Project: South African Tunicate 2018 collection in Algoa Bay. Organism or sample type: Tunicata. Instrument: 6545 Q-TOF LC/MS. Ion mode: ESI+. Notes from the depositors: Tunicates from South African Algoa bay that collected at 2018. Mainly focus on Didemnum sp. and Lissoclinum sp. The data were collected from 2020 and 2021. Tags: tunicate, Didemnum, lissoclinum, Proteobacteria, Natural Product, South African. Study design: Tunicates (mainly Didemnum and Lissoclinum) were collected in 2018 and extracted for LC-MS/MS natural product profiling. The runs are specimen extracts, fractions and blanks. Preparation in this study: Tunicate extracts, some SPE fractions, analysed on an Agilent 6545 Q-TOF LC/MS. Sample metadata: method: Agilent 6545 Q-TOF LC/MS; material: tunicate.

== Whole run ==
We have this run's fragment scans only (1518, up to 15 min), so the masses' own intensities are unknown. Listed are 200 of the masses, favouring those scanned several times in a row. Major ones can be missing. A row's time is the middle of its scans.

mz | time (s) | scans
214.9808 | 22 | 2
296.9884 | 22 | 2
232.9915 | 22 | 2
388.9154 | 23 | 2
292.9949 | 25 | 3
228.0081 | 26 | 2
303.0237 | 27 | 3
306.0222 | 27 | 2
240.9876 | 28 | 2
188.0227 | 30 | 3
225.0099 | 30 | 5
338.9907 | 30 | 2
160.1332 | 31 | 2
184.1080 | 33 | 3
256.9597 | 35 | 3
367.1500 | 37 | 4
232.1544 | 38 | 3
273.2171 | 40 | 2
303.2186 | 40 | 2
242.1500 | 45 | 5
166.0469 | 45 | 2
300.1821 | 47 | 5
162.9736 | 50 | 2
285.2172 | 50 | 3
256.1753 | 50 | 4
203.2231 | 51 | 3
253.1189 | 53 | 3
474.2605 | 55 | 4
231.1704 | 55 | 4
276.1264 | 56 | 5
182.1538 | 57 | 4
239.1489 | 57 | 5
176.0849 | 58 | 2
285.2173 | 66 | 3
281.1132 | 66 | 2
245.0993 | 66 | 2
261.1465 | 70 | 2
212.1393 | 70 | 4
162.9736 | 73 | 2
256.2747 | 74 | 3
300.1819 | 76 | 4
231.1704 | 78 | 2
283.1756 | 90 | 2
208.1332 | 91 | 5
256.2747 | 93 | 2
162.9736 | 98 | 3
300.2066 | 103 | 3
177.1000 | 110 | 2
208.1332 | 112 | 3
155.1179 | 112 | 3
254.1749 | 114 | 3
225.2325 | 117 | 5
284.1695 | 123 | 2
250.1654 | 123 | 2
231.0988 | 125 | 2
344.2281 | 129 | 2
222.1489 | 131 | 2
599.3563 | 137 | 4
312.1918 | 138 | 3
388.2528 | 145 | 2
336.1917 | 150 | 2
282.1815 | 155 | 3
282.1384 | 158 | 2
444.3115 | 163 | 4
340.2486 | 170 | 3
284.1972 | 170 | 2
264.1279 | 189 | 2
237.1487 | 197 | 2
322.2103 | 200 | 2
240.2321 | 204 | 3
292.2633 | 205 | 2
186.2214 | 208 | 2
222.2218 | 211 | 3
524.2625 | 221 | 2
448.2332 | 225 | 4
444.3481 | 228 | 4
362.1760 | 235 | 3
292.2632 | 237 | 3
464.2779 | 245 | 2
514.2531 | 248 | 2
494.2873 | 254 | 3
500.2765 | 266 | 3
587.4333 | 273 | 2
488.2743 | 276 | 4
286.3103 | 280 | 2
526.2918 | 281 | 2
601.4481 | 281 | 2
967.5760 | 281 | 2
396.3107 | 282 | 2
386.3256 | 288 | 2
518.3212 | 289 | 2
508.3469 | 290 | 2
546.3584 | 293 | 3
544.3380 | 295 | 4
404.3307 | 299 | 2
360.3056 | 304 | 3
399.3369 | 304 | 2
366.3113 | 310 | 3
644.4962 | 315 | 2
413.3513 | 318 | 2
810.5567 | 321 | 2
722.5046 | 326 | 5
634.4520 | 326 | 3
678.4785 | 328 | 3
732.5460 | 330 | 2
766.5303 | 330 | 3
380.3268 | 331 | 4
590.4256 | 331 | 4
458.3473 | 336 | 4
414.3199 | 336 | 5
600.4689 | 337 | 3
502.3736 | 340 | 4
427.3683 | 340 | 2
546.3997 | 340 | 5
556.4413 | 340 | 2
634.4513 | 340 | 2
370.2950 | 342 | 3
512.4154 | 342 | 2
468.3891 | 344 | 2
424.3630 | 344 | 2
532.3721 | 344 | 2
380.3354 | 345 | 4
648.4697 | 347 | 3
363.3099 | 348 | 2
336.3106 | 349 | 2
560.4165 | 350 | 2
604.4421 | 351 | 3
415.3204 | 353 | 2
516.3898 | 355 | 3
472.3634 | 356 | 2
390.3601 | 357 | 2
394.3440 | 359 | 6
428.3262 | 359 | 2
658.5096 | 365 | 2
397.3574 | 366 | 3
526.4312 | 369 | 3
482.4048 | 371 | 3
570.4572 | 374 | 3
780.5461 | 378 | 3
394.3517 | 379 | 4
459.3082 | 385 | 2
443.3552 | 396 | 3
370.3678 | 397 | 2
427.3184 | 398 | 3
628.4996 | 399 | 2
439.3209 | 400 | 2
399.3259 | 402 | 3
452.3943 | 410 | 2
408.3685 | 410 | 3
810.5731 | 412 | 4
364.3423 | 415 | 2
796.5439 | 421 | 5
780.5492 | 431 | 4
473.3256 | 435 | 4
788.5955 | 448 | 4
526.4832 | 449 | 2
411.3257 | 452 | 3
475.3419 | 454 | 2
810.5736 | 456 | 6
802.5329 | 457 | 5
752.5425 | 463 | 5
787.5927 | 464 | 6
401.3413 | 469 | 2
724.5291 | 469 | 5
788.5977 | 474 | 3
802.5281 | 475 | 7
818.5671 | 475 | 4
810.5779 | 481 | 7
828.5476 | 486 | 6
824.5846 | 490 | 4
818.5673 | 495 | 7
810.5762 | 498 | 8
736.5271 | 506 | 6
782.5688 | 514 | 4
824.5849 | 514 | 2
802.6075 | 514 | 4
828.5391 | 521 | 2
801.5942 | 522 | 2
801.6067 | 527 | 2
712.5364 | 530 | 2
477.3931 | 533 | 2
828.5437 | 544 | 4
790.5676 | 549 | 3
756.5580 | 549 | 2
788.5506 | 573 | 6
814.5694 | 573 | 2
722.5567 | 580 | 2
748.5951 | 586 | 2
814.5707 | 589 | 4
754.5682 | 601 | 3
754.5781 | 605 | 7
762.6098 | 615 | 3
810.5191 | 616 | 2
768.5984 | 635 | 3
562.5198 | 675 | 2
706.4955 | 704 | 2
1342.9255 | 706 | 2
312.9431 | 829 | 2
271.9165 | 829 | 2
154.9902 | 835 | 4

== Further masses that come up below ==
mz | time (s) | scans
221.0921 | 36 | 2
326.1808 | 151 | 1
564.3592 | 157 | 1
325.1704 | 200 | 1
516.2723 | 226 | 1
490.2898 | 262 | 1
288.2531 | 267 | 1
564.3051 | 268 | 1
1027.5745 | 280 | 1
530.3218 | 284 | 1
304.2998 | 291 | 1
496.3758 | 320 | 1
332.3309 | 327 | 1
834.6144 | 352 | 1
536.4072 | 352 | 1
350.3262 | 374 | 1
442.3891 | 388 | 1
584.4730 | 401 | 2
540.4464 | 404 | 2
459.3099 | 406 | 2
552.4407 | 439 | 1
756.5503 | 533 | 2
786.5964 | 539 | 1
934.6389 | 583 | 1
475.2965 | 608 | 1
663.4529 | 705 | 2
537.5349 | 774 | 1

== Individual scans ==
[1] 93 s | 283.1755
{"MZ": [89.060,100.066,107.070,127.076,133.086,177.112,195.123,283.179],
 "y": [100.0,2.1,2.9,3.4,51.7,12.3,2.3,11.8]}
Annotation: Neutral losses: C4H8O2 (C4H8O2) to 195.123. Putatively Hexaethylene glycol (C12H26O7, [M+H]+): C(COCCO)OCCOCCOCCOCCO

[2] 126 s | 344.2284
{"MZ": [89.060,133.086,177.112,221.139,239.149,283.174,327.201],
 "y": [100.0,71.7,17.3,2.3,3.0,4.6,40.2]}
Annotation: Fragments: 133.086 C6H13O3+, 89.060 C4H9O2+. C14H30O8, seen as [M+NH4]+; assigned to heptaethylene glycol, OCCOCCOCCOCCOCCOCCOCCO.
Ranked candidates for C14H30O8 [M+NH4]+:
- heptaethylene glycol, OCCOCCOCCOCCOCCOCCOCCO 0.96
- something else 0.04

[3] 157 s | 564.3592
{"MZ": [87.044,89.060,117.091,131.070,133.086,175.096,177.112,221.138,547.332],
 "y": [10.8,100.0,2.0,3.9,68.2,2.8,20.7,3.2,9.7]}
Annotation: Peaks explained: 177.112 C8H17O4+, 133.086 C6H13O3+, 89.060 C4H9O2+. Putatively dodecaethylene glycol (C24H50O13, [M+NH4]+): OCCOCCOCCOCCOCCOCCOCCOCCOCCOCCOCCOCCO

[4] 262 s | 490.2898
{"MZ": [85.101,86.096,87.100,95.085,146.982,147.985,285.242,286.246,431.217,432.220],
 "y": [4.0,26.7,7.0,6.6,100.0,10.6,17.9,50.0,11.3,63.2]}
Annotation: Neutral losses: C3H9N to 431.217. Assigned product ions: 285.242 C17H33O3+, 146.982 C2H5NaO4P+, 86.096 C5H12N+. A weak lead: LPC 14:0, C22H46NO7P, [M+Na]+.

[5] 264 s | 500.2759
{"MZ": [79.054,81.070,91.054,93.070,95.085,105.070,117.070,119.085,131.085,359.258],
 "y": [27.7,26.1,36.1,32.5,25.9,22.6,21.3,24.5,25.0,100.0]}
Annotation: Assigned ions: 359.258 C23H35O3+, 93.070 C7H9+, 91.054 C7H7+, 79.054 C6H7+. Level 3: LPE 20:5 | C25H42NO7P | [M+H]+.

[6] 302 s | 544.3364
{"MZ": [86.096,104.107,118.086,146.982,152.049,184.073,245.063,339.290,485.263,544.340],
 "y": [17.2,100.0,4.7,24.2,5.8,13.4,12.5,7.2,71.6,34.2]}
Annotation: Fragment formulas: 485.263 C23H43NaO7P+, 339.290 C21H39O3+, 146.982 C2H5NaO4P+, 104.107 C5H14NO+, 86.096 C5H12N+. [M+Na]+ of C26H52NO7P. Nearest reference: LPC 18:1; the fit is partial. Double-bond position and branching are not determined.

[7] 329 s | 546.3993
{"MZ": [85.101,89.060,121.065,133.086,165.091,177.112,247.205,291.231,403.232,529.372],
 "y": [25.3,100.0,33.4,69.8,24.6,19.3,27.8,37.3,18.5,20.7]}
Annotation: Neutral losses: NH3 to 529.372. Assigned ions: 291.231 C19H31O2+, 247.205 C17H27O+, 121.065 C8H9O+, 85.101 C6H13+. Tentatively CCCCCCCCCc1ccc(OCCOCCOCCOCCOCCOCCOCCO)cc1 or a related isomer (C29H52O8, [M+NH4]+).
Ranked candidates for C29H52O8 [M+NH4]+:
- CCCCCCCCCc1ccc(OCCOCCOCCOCCOCCOCCOCCO)cc1 0.22
- CCCCCCC(C)(C)c1ccc(OCCOCCOCCOCCOCCOCCOCCO)cc1 0.18
- something else 0.60

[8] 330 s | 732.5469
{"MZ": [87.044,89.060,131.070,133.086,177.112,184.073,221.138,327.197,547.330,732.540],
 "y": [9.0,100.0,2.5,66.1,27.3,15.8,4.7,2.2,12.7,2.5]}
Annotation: Tentatively CCCCCCCCCCCCOCCOCCOCCOCCOCCOCCOCCOCCOCCOCCOCCOCCO or a related isomer (C36H74O13, [M+NH4]+).

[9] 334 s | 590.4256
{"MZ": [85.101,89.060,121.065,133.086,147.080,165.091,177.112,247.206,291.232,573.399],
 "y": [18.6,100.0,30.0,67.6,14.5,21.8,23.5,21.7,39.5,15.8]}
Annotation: Neutral losses: NH3 to 573.399. Assigned product ions: 291.232 C19H31O2+, 247.206 C17H27O+, 165.091 C10H13O2+, 121.065 C8H9O+. Tentatively CCCCCCCCCc1ccc(OCCOCCOCCOCCOCCOCCOCCOCCO)cc1 or a related isomer (C31H56O9, [M+NH4]+).
Ranked candidates for C31H56O9 [M+NH4]+:
- CCCCCCCCCc1ccc(OCCOCCOCCOCCOCCOCCOCCOCCO)cc1 0.30
- CCCCCCC(C)(C)c1ccc(OCCOCCOCCOCCOCCOCCOCCOCCO)cc1 0.20
- something else 0.50

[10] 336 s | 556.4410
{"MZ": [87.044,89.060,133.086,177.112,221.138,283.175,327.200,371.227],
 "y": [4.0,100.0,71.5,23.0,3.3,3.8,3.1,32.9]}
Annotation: Peaks explained: 371.227 C16H35O9+, 133.086 C6H13O3+, 89.060 C4H9O2+. [M+NH4]+ of C28H58O9; probably Octaethylene glycol monododecyl ether, CCCCCCCCCCCCOCCOCCOCCOCCOCCOCCOCCOCCO or a near isomer. Class: Organooxygen compounds.

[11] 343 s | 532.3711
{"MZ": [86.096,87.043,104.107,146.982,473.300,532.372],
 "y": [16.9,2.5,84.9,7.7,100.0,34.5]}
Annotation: Assigned ions: 473.300 C23H47NaO6P+, 104.107 C5H14NO+. Probably LPC O-18:0, C26H56NO6P, as [M+Na]+.

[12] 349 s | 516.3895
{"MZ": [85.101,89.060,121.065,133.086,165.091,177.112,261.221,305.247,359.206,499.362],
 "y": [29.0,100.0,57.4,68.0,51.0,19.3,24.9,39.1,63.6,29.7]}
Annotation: Neutral losses: NH3 to 499.362. Assigned ions: 359.206 C18H31O7+, 121.065 C8H9O+. Tentatively CCCCCCCCCCc1ccc(OCCOCCOCCOCCOCCOCCO)cc1 or a related isomer (C28H50O7, [M+NH4]+).
Ranked candidates for C28H50O7 [M+NH4]+:
- CCCCCCCCCCc1ccc(OCCOCCOCCOCCOCCOCCO)cc1 0.30
- CCCCCCCC(C)(C)c1ccc(OCCOCCOCCOCCOCCOCCO)cc1 (in silico) 0.03
- something else 0.67

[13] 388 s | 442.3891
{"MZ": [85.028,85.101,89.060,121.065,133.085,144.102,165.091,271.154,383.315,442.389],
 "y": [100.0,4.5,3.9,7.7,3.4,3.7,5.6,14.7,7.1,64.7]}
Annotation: Assigned ions: 383.315 C23H43O4+, 121.065 C8H9O+, 85.028 C4H5O2+. [M+H]+ of CAR 19:0, C26H51NO4 (rule-based lipid annotation).

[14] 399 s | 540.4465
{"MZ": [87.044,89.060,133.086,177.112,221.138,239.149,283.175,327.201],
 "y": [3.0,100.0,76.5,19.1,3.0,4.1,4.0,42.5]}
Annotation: Peaks explained: 327.201 C14H31O8+, 239.149 C10H23O6+. Tentatively CCCCCCCCCCCCCCOCCOCCOCCOCCOCCOCCOCCO or a related isomer (C28H58O8, [M+NH4]+).

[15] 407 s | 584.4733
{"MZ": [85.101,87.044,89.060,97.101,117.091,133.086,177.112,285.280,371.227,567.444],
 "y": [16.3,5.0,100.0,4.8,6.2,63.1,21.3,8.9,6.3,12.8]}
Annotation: Peaks explained: 567.444 C30H63O9+, 285.280 C18H37O2+, 177.112 C8H17O4+, 133.086 C6H13O3+, 89.060 C4H9O2+, 85.101 C6H13+. Tentatively CCCCCCCCCCCCCCOCCOCCOCCOCCOCCOCCOCCOCCO or a related isomer (C30H62O9, [M+NH4]+). Class: Organooxygen compounds.

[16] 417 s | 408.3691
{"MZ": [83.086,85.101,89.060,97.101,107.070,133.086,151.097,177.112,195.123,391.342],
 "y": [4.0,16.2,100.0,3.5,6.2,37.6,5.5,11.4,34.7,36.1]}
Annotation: Neutral losses: NH3 to 391.342. Assigned product ions: 391.342 C22H47O5+, 195.123 C8H19O5+. Tentatively 2-[2-[2-(2-tetradecoxyethoxy)ethoxy]ethoxy]ethanol, CCCCCCCCCCCCCCOCCOCCOCCOCCO or a related isomer (C22H46O5, [M+NH4]+).

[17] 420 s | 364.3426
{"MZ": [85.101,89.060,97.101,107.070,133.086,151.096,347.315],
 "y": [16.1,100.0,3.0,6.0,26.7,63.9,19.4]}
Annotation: Neutral losses: NH3 to 347.315. Assigned product ions: 347.315 C20H43O4+, 151.096 C6H15O4+. Tentatively 2-[2-(2-tetradecoxyethoxy)ethoxy]ethanol, CCCCCCCCCCCCCCOCCOCCOCCO or a related isomer (C20H42O4, [M+NH4]+).

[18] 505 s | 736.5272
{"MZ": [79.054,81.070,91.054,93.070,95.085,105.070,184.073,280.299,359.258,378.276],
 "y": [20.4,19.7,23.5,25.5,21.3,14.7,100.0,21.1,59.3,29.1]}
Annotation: Fragments: 378.276 C19H41NO4P+, 359.258 C23H35O3+, 184.073 C5H15NO4P+, 95.085 C7H11+, 93.070 C7H9+, 91.054 C7H7+. [M+H]+ of PC O-34:6, C42H74NO7P (rule-based lipid annotation).

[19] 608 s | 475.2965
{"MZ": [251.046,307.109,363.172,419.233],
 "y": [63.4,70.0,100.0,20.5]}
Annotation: Neutral losses: C4H8 to 419.233. [M+H]+ of C28H43O4P; best candidate, uncertain: bis(2,4-ditert-butylphenyl) hydrogen phosphate, CC(C)(C)c1ccc(OP(=O)(O)Oc2ccc(C(C)(C)C)cc2C(C)(C)C)c(C(C)(C)C)c1.
Ranked candidates for C28H43O4P [M+H]+:
- bis(2,4-ditert-butylphenyl) hydrogen phosphate, CC(C)(C)c1ccc(OP(=O)(O)Oc2ccc(C(C)(C)C)cc2C(C)(C)C)c(C(C)(C)C)c1 0.59
- something else 0.41

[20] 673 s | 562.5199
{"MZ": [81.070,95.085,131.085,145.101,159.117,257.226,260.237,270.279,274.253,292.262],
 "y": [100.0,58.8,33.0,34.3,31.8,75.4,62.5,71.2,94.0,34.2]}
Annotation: Lipid Cer 36:3;O2 (C36H67NO3, [M+H]+); chains and positions are not fixed.

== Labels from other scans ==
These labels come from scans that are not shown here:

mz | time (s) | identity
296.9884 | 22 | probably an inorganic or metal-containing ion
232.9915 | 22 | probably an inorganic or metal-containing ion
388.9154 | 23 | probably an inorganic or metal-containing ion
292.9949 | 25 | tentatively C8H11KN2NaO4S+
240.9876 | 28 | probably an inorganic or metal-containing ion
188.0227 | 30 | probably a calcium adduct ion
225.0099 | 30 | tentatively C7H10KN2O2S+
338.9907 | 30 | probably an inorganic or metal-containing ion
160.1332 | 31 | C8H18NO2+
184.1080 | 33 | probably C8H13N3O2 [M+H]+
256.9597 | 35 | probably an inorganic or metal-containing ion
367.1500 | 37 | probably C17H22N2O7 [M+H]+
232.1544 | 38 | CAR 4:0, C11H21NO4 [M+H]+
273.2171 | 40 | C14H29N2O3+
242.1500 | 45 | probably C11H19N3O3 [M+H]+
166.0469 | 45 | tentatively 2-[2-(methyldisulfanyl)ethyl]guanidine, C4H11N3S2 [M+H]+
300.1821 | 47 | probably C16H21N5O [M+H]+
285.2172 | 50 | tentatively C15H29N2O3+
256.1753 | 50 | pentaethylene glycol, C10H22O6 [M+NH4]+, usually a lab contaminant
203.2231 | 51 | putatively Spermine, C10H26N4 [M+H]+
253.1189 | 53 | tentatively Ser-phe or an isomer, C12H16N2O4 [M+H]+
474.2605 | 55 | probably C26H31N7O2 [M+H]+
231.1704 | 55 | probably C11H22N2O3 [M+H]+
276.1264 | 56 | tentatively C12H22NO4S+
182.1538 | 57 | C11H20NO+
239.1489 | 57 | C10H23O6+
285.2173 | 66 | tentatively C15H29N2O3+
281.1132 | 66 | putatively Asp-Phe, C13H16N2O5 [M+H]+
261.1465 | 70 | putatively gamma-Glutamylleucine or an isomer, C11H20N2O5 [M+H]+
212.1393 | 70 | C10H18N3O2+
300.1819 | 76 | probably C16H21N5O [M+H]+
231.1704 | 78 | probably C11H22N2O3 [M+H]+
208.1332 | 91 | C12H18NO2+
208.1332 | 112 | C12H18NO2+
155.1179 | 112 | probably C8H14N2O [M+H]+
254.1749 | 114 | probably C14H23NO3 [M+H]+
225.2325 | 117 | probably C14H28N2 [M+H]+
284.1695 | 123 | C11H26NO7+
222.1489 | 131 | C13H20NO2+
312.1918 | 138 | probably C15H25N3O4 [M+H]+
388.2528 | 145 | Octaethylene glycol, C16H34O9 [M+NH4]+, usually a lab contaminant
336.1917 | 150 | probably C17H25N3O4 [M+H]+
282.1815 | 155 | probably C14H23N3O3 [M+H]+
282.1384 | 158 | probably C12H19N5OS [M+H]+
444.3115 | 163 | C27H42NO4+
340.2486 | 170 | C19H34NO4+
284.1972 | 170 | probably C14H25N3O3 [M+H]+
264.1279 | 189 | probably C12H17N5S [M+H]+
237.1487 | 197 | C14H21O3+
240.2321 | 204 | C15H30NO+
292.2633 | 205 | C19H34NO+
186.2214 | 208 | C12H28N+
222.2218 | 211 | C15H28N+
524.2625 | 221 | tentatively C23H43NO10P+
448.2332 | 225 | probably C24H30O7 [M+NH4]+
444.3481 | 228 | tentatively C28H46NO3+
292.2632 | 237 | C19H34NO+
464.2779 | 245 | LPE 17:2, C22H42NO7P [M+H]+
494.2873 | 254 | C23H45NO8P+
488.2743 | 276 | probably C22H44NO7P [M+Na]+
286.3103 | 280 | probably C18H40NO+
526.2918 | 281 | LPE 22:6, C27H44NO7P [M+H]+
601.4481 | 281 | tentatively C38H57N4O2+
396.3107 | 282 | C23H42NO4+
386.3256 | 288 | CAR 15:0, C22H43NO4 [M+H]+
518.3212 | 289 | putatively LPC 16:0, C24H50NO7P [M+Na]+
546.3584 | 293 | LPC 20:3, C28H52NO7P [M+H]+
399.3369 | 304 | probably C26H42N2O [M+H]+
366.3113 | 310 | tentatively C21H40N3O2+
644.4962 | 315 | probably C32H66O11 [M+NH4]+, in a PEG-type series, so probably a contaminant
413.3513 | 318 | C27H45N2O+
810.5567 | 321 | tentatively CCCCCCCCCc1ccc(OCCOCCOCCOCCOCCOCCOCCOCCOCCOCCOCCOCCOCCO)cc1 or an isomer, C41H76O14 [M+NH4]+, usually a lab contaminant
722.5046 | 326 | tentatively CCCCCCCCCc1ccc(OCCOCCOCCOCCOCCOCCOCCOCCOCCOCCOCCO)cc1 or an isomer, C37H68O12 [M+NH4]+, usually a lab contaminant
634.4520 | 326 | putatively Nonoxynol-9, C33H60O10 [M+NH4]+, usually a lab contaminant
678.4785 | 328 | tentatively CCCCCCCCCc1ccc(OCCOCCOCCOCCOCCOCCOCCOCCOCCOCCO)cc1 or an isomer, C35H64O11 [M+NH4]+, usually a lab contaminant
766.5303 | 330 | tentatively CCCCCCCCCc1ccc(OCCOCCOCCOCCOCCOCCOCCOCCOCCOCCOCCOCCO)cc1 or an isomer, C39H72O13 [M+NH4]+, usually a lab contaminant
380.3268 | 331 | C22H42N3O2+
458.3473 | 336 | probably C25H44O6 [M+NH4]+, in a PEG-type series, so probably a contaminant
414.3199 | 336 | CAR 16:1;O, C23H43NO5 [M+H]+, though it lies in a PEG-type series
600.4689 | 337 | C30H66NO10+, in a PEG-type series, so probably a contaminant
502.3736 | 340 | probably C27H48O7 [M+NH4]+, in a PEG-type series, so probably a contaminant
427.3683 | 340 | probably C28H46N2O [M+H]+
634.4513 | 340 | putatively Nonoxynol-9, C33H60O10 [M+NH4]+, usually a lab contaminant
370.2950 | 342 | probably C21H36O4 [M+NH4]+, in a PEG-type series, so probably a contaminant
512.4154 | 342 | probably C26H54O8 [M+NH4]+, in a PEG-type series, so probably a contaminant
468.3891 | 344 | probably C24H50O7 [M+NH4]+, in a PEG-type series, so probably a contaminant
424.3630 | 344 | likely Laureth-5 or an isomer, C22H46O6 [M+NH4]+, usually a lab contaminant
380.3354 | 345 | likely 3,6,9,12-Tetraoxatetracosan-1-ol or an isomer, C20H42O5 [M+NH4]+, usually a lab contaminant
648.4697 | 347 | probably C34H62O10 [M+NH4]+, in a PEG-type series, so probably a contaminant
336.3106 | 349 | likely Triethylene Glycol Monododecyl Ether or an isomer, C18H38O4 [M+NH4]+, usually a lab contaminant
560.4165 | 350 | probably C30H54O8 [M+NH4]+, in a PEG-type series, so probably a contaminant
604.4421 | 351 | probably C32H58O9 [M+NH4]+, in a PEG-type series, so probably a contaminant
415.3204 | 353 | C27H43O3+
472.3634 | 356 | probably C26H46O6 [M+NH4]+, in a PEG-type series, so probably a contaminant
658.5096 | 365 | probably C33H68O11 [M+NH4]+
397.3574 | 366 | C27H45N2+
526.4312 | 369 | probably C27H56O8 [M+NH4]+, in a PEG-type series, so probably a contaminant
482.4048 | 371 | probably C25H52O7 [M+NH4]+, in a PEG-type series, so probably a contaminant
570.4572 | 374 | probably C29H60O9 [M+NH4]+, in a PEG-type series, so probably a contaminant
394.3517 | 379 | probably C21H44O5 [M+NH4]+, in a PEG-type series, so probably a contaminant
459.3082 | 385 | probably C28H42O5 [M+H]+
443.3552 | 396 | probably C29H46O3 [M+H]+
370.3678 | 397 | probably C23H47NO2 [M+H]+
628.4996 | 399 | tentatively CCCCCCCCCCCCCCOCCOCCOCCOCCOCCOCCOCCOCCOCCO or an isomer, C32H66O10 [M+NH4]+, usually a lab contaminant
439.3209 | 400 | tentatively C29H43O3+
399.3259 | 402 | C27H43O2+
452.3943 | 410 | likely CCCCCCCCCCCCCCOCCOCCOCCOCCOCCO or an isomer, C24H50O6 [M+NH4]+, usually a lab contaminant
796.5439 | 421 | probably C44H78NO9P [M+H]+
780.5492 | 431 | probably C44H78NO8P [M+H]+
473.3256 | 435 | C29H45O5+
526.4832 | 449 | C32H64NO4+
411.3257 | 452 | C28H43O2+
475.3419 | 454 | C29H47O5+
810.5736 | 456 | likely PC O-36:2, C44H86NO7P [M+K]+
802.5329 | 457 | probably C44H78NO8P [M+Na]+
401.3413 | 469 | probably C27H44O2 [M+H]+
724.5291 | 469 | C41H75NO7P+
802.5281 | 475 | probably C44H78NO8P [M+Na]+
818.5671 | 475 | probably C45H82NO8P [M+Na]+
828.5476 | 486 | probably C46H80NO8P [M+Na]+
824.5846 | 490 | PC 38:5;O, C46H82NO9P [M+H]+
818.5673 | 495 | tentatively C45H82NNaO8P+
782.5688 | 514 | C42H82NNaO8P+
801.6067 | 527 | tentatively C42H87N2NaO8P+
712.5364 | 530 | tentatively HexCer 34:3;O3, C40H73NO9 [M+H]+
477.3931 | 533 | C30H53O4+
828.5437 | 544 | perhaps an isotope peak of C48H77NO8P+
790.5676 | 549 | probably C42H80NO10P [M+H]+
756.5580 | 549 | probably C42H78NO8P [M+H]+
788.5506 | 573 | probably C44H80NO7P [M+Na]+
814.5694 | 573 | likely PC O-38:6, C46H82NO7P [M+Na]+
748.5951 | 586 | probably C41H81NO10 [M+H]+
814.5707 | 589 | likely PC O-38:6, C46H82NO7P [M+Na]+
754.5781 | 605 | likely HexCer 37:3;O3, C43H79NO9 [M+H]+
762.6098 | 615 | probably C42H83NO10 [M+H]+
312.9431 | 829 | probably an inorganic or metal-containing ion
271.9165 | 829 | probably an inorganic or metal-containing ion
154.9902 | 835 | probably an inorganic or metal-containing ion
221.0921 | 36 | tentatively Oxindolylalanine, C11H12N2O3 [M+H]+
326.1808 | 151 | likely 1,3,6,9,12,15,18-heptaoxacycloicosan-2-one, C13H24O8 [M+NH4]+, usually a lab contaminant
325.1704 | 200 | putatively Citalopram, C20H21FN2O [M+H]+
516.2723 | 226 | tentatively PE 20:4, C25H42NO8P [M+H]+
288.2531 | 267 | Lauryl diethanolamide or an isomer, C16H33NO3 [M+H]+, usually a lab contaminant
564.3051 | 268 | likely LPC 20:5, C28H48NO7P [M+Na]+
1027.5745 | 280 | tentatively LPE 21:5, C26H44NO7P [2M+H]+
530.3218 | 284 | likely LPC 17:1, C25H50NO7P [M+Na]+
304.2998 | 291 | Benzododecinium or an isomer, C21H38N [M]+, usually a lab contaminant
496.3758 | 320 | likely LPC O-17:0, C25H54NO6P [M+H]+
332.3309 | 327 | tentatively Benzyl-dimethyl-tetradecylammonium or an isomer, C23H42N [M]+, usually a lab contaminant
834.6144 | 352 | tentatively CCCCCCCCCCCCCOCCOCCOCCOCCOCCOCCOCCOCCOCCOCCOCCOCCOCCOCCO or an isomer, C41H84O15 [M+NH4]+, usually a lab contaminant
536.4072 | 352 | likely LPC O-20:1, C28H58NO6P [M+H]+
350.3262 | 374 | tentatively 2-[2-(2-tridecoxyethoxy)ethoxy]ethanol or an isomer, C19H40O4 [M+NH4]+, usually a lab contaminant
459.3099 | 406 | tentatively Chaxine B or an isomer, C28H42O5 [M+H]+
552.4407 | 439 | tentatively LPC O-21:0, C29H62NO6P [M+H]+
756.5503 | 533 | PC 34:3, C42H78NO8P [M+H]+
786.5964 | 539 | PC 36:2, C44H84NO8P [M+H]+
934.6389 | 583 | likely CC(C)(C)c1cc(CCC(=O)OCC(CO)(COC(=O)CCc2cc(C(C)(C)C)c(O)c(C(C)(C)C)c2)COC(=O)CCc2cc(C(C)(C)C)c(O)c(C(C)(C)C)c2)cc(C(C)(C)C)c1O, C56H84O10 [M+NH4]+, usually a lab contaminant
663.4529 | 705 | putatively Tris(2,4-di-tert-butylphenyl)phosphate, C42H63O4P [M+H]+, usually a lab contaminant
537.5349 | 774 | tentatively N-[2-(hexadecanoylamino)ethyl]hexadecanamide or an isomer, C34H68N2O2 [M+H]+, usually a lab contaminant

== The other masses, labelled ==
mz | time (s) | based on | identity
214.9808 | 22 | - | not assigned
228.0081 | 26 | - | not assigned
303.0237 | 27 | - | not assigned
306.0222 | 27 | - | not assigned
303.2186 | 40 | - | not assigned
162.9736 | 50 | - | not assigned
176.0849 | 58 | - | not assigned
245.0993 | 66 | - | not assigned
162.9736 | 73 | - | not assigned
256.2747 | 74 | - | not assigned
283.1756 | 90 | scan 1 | putatively Hexaethylene glycol, C12H26O7 [M+H]+, usually a lab contaminant
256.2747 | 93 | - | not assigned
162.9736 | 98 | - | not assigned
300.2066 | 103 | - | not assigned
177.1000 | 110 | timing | probably [M+Na]+ of the molecule that gives 155.1179 (C8H14N2O)
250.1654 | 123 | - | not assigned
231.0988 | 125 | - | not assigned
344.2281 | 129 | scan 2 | heptaethylene glycol, C14H30O8 [M+NH4]+, usually a lab contaminant
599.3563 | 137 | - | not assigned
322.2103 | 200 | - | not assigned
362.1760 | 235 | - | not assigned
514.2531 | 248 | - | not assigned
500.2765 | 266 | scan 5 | LPE 20:5, C25H42NO7P [M+H]+
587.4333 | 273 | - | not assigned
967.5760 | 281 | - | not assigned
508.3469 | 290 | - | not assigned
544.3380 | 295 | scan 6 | tentatively LPC 18:1 or an isomer, C26H52NO7P [M+Na]+
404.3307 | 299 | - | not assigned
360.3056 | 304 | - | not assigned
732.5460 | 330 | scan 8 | tentatively CCCCCCCCCCCCOCCOCCOCCOCCOCCOCCOCCOCCOCCOCCOCCOCCO or an isomer, C36H74O13 [M+NH4]+, usually a lab contaminant
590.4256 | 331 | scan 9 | tentatively CCCCCCCCCc1ccc(OCCOCCOCCOCCOCCOCCOCCOCCO)cc1 or an isomer, C31H56O9 [M+NH4]+, usually a lab contaminant
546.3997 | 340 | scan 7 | tentatively CCCCCCCCCc1ccc(OCCOCCOCCOCCOCCOCCOCCO)cc1 or an isomer, C29H52O8 [M+NH4]+, usually a lab contaminant
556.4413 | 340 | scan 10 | likely Octaethylene glycol monododecyl ether or an isomer, C28H58O9 [M+NH4]+, usually a lab contaminant
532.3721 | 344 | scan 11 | likely LPC O-18:0, C26H56NO6P [M+Na]+
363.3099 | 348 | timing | probably [M+H]+ of the molecule that gives 380.3354 (likely 3,6,9,12-Tetraoxatetracosan-1-ol or an isomer), usually a lab contaminant
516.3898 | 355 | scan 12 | tentatively CCCCCCCCCCc1ccc(OCCOCCOCCOCCOCCOCCO)cc1 or an isomer, C28H50O7 [M+NH4]+, usually a lab contaminant
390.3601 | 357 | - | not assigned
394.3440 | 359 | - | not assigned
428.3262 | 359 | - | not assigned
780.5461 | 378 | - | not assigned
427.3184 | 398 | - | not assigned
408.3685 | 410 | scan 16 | tentatively 2-[2-[2-(2-tetradecoxyethoxy)ethoxy]ethoxy]ethanol or an isomer, C22H46O5 [M+NH4]+, usually a lab contaminant
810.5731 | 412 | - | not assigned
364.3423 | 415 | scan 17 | tentatively 2-[2-(2-tetradecoxyethoxy)ethoxy]ethanol or an isomer, C20H42O4 [M+NH4]+, usually a lab contaminant
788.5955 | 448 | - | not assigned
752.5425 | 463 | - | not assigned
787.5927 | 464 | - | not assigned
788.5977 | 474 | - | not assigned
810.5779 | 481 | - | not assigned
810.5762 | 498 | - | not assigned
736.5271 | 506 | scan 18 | PC O-34:6, C42H74NO7P [M+H]+
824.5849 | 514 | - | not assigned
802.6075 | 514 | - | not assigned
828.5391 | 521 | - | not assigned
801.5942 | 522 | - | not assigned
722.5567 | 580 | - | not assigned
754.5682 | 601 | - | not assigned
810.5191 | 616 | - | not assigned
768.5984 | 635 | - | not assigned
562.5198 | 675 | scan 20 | Cer 36:3;O2, C36H67NO3 [M+H]+
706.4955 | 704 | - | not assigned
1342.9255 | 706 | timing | probably [2M+NH4]+ of the molecule that gives 663.4529 (putatively Tris(2,4-di-tert-butylphenyl)phosphate), usually a lab contaminant
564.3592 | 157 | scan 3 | putatively dodecaethylene glycol, C24H50O13 [M+NH4]+, usually a lab contaminant
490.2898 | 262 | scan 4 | tentatively LPC 14:0, C22H46NO7P [M+Na]+
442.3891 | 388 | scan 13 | CAR 19:0, C26H51NO4 [M+H]+
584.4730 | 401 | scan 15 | tentatively CCCCCCCCCCCCCCOCCOCCOCCOCCOCCOCCOCCOCCO or an isomer, C30H62O9 [M+NH4]+, usually a lab contaminant
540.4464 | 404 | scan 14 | tentatively CCCCCCCCCCCCCCOCCOCCOCCOCCOCCOCCOCCO or an isomer, C28H58O8 [M+NH4]+, usually a lab contaminant
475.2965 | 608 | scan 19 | tentatively bis(2,4-ditert-butylphenyl) hydrogen phosphate, C28H43O4P [M+H]+, usually a lab contaminant

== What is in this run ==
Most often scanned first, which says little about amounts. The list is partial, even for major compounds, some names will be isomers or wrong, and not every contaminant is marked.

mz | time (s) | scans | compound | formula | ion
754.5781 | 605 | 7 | likely HexCer 37:3;O3 | C43H79NO9 | [M+H]+
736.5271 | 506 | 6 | PC O-34:6 | C42H74NO7P | [M+H]+
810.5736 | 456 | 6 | likely PC O-36:2 | C44H86NO7P | [M+K]+
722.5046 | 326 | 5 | tentatively CCCCCCCCCc1ccc(OCCOCCOCCOCCOCCOCCOCCOCCOCCOCCOCCO)cc1 or an isomer, usually a lab contaminant | C37H68O12 | [M+NH4]+
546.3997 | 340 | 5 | tentatively CCCCCCCCCc1ccc(OCCOCCOCCOCCOCCOCCOCCO)cc1 or an isomer, usually a lab contaminant | C29H52O8 | [M+NH4]+
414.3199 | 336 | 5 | CAR 16:1;O | C23H43NO5 | [M+H]+
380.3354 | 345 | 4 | likely 3,6,9,12-Tetraoxatetracosan-1-ol or an isomer, usually a lab contaminant | C20H42O5 | [M+NH4]+
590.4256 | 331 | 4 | tentatively CCCCCCCCCc1ccc(OCCOCCOCCOCCOCCOCCOCCOCCO)cc1 or an isomer, usually a lab contaminant | C31H56O9 | [M+NH4]+
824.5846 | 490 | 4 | PC 38:5;O | C46H82NO9P | [M+H]+
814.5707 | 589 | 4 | likely PC O-38:6 | C46H82NO7P | [M+Na]+
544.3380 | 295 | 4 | tentatively LPC 18:1 or an isomer | C26H52NO7P | [M+Na]+
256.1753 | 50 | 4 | pentaethylene glycol, usually a lab contaminant | C10H22O6 | [M+NH4]+
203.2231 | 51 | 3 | putatively Spermine | C10H26N4 | [M+H]+
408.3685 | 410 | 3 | tentatively 2-[2-[2-(2-tetradecoxyethoxy)ethoxy]ethoxy]ethanol or an isomer, usually a lab contaminant | C22H46O5 | [M+NH4]+
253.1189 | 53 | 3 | tentatively Ser-phe or an isomer | C12H16N2O4 | [M+H]+
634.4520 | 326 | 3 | putatively Nonoxynol-9, usually a lab contaminant | C33H60O10 | [M+NH4]+
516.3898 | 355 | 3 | tentatively CCCCCCCCCCc1ccc(OCCOCCOCCOCCOCCOCCO)cc1 or an isomer, usually a lab contaminant | C28H50O7 | [M+NH4]+
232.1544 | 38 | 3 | CAR 4:0 | C11H21NO4 | [M+H]+
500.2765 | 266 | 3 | LPE 20:5 | C25H42NO7P | [M+H]+
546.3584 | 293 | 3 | LPC 20:3 | C28H52NO7P | [M+H]+
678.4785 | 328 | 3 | tentatively CCCCCCCCCc1ccc(OCCOCCOCCOCCOCCOCCOCCOCCOCCOCCO)cc1 or an isomer, usually a lab contaminant | C35H64O11 | [M+NH4]+
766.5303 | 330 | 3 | tentatively CCCCCCCCCc1ccc(OCCOCCOCCOCCOCCOCCOCCOCCOCCOCCOCCOCCO)cc1 or an isomer, usually a lab contaminant | C39H72O13 | [M+NH4]+
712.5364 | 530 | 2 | tentatively HexCer 34:3;O3 | C40H73NO9 | [M+H]+
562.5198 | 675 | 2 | Cer 36:3;O2 | C36H67NO3 | [M+H]+
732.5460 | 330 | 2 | tentatively CCCCCCCCCCCCOCCOCCOCCOCCOCCOCCOCCOCCOCCOCCOCCOCCO or an isomer, usually a lab contaminant | C36H74O13 | [M+NH4]+
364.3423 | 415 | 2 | tentatively 2-[2-(2-tetradecoxyethoxy)ethoxy]ethanol or an isomer, usually a lab contaminant | C20H42O4 | [M+NH4]+
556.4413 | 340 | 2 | likely Octaethylene glycol monododecyl ether or an isomer, usually a lab contaminant | C28H58O9 | [M+NH4]+
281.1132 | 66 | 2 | putatively Asp-Phe | C13H16N2O5 | [M+H]+
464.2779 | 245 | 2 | LPE 17:2 | C22H42NO7P | [M+H]+
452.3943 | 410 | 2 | likely CCCCCCCCCCCCCCOCCOCCOCCOCCOCCO or an isomer, usually a lab contaminant | C24H50O6 | [M+NH4]+
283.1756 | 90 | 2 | putatively Hexaethylene glycol, usually a lab contaminant | C12H26O7 | [M+H]+
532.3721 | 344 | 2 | likely LPC O-18:0 | C26H56NO6P | [M+Na]+
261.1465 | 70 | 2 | putatively gamma-Glutamylleucine or an isomer | C11H20N2O5 | [M+H]+
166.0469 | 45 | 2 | tentatively 2-[2-(methyldisulfanyl)ethyl]guanidine | C4H11N3S2 | [M+H]+
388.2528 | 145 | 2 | Octaethylene glycol, usually a lab contaminant | C16H34O9 | [M+NH4]+
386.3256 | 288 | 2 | CAR 15:0 | C22H43NO4 | [M+H]+
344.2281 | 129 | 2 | heptaethylene glycol, usually a lab contaminant | C14H30O8 | [M+NH4]+
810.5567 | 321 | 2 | tentatively CCCCCCCCCc1ccc(OCCOCCOCCOCCOCCOCCOCCOCCOCCOCCOCCOCCOCCO)cc1 or an isomer, usually a lab contaminant | C41H76O14 | [M+NH4]+
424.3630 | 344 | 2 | likely Laureth-5 or an isomer, usually a lab contaminant | C22H46O6 | [M+NH4]+
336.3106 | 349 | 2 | likely Triethylene Glycol Monododecyl Ether or an isomer, usually a lab contaminant | C18H38O4 | [M+NH4]+
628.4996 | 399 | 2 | tentatively CCCCCCCCCCCCCCOCCOCCOCCOCCOCCOCCOCCOCCOCCO or an isomer, usually a lab contaminant | C32H66O10 | [M+NH4]+
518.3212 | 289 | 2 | putatively LPC 16:0 | C24H50NO7P | [M+Na]+
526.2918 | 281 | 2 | LPE 22:6 | C27H44NO7P | [M+H]+
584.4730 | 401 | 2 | tentatively CCCCCCCCCCCCCCOCCOCCOCCOCCOCCOCCOCCOCCO or an isomer, usually a lab contaminant | C30H62O9 | [M+NH4]+
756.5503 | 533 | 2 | PC 34:3 | C42H78NO8P | [M+H]+
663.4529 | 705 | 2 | putatively Tris(2,4-di-tert-butylphenyl)phosphate, usually a lab contaminant | C42H63O4P | [M+H]+
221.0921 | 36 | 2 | tentatively Oxindolylalanine | C11H12N2O3 | [M+H]+
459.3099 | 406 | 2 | tentatively Chaxine B or an isomer | C28H42O5 | [M+H]+
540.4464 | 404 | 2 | tentatively CCCCCCCCCCCCCCOCCOCCOCCOCCOCCOCCOCCO or an isomer, usually a lab contaminant | C28H58O8 | [M+NH4]+
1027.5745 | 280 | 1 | tentatively LPE 21:5 | C26H44NO7P | [2M+H]+
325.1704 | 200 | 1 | putatively Citalopram | C20H21FN2O | [M+H]+
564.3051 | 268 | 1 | likely LPC 20:5 | C28H48NO7P | [M+Na]+
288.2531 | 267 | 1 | Lauryl diethanolamide or an isomer, usually a lab contaminant | C16H33NO3 | [M+H]+
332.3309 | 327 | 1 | tentatively Benzyl-dimethyl-tetradecylammonium or an isomer, usually a lab contaminant | C23H42N | [M]+
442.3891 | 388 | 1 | CAR 19:0 | C26H51NO4 | [M+H]+
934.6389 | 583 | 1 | likely CC(C)(C)c1cc(CCC(=O)OCC(CO)(COC(=O)CCc2cc(C(C)(C)C)c(O)c(C(C)(C)C)c2)COC(=O)CCc2cc(C(C)(C)C)c(O)c(C(C)(C)C)c2)cc(C(C)(C)C)c1O, usually a lab contaminant | C56H84O10 | [M+NH4]+
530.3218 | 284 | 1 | likely LPC 17:1 | C25H50NO7P | [M+Na]+
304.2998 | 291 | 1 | Benzododecinium or an isomer, usually a lab contaminant | C21H38N | [M]+
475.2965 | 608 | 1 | tentatively bis(2,4-ditert-butylphenyl) hydrogen phosphate, usually a lab contaminant | C28H43O4P | [M+H]+
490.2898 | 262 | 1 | tentatively LPC 14:0 | C22H46NO7P | [M+Na]+
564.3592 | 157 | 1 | putatively dodecaethylene glycol, usually a lab contaminant | C24H50O13 | [M+NH4]+
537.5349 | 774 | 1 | tentatively N-[2-(hexadecanoylamino)ethyl]hexadecanamide or an isomer, usually a lab contaminant | C34H68N2O2 | [M+H]+
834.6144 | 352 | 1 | tentatively CCCCCCCCCCCCCOCCOCCOCCOCCOCCOCCOCCOCCOCCOCCOCCOCCOCCOCCO or an isomer, usually a lab contaminant | C41H84O15 | [M+NH4]+
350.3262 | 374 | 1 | tentatively 2-[2-(2-tridecoxyethoxy)ethoxy]ethanol or an isomer, usually a lab contaminant | C19H40O4 | [M+NH4]+
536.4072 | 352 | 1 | likely LPC O-20:1 | C28H58NO6P | [M+H]+
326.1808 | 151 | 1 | likely 1,3,6,9,12,15,18-heptaoxacycloicosan-2-one, usually a lab contaminant | C13H24O8 | [M+NH4]+
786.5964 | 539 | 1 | PC 36:2 | C44H84NO8P | [M+H]+
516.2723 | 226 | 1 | tentatively PE 20:4 | C25H42NO8P | [M+H]+
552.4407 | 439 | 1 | tentatively LPC O-21:0 | C29H62NO6P | [M+H]+
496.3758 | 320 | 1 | likely LPC O-17:0 | C25H54NO6P | [M+H]+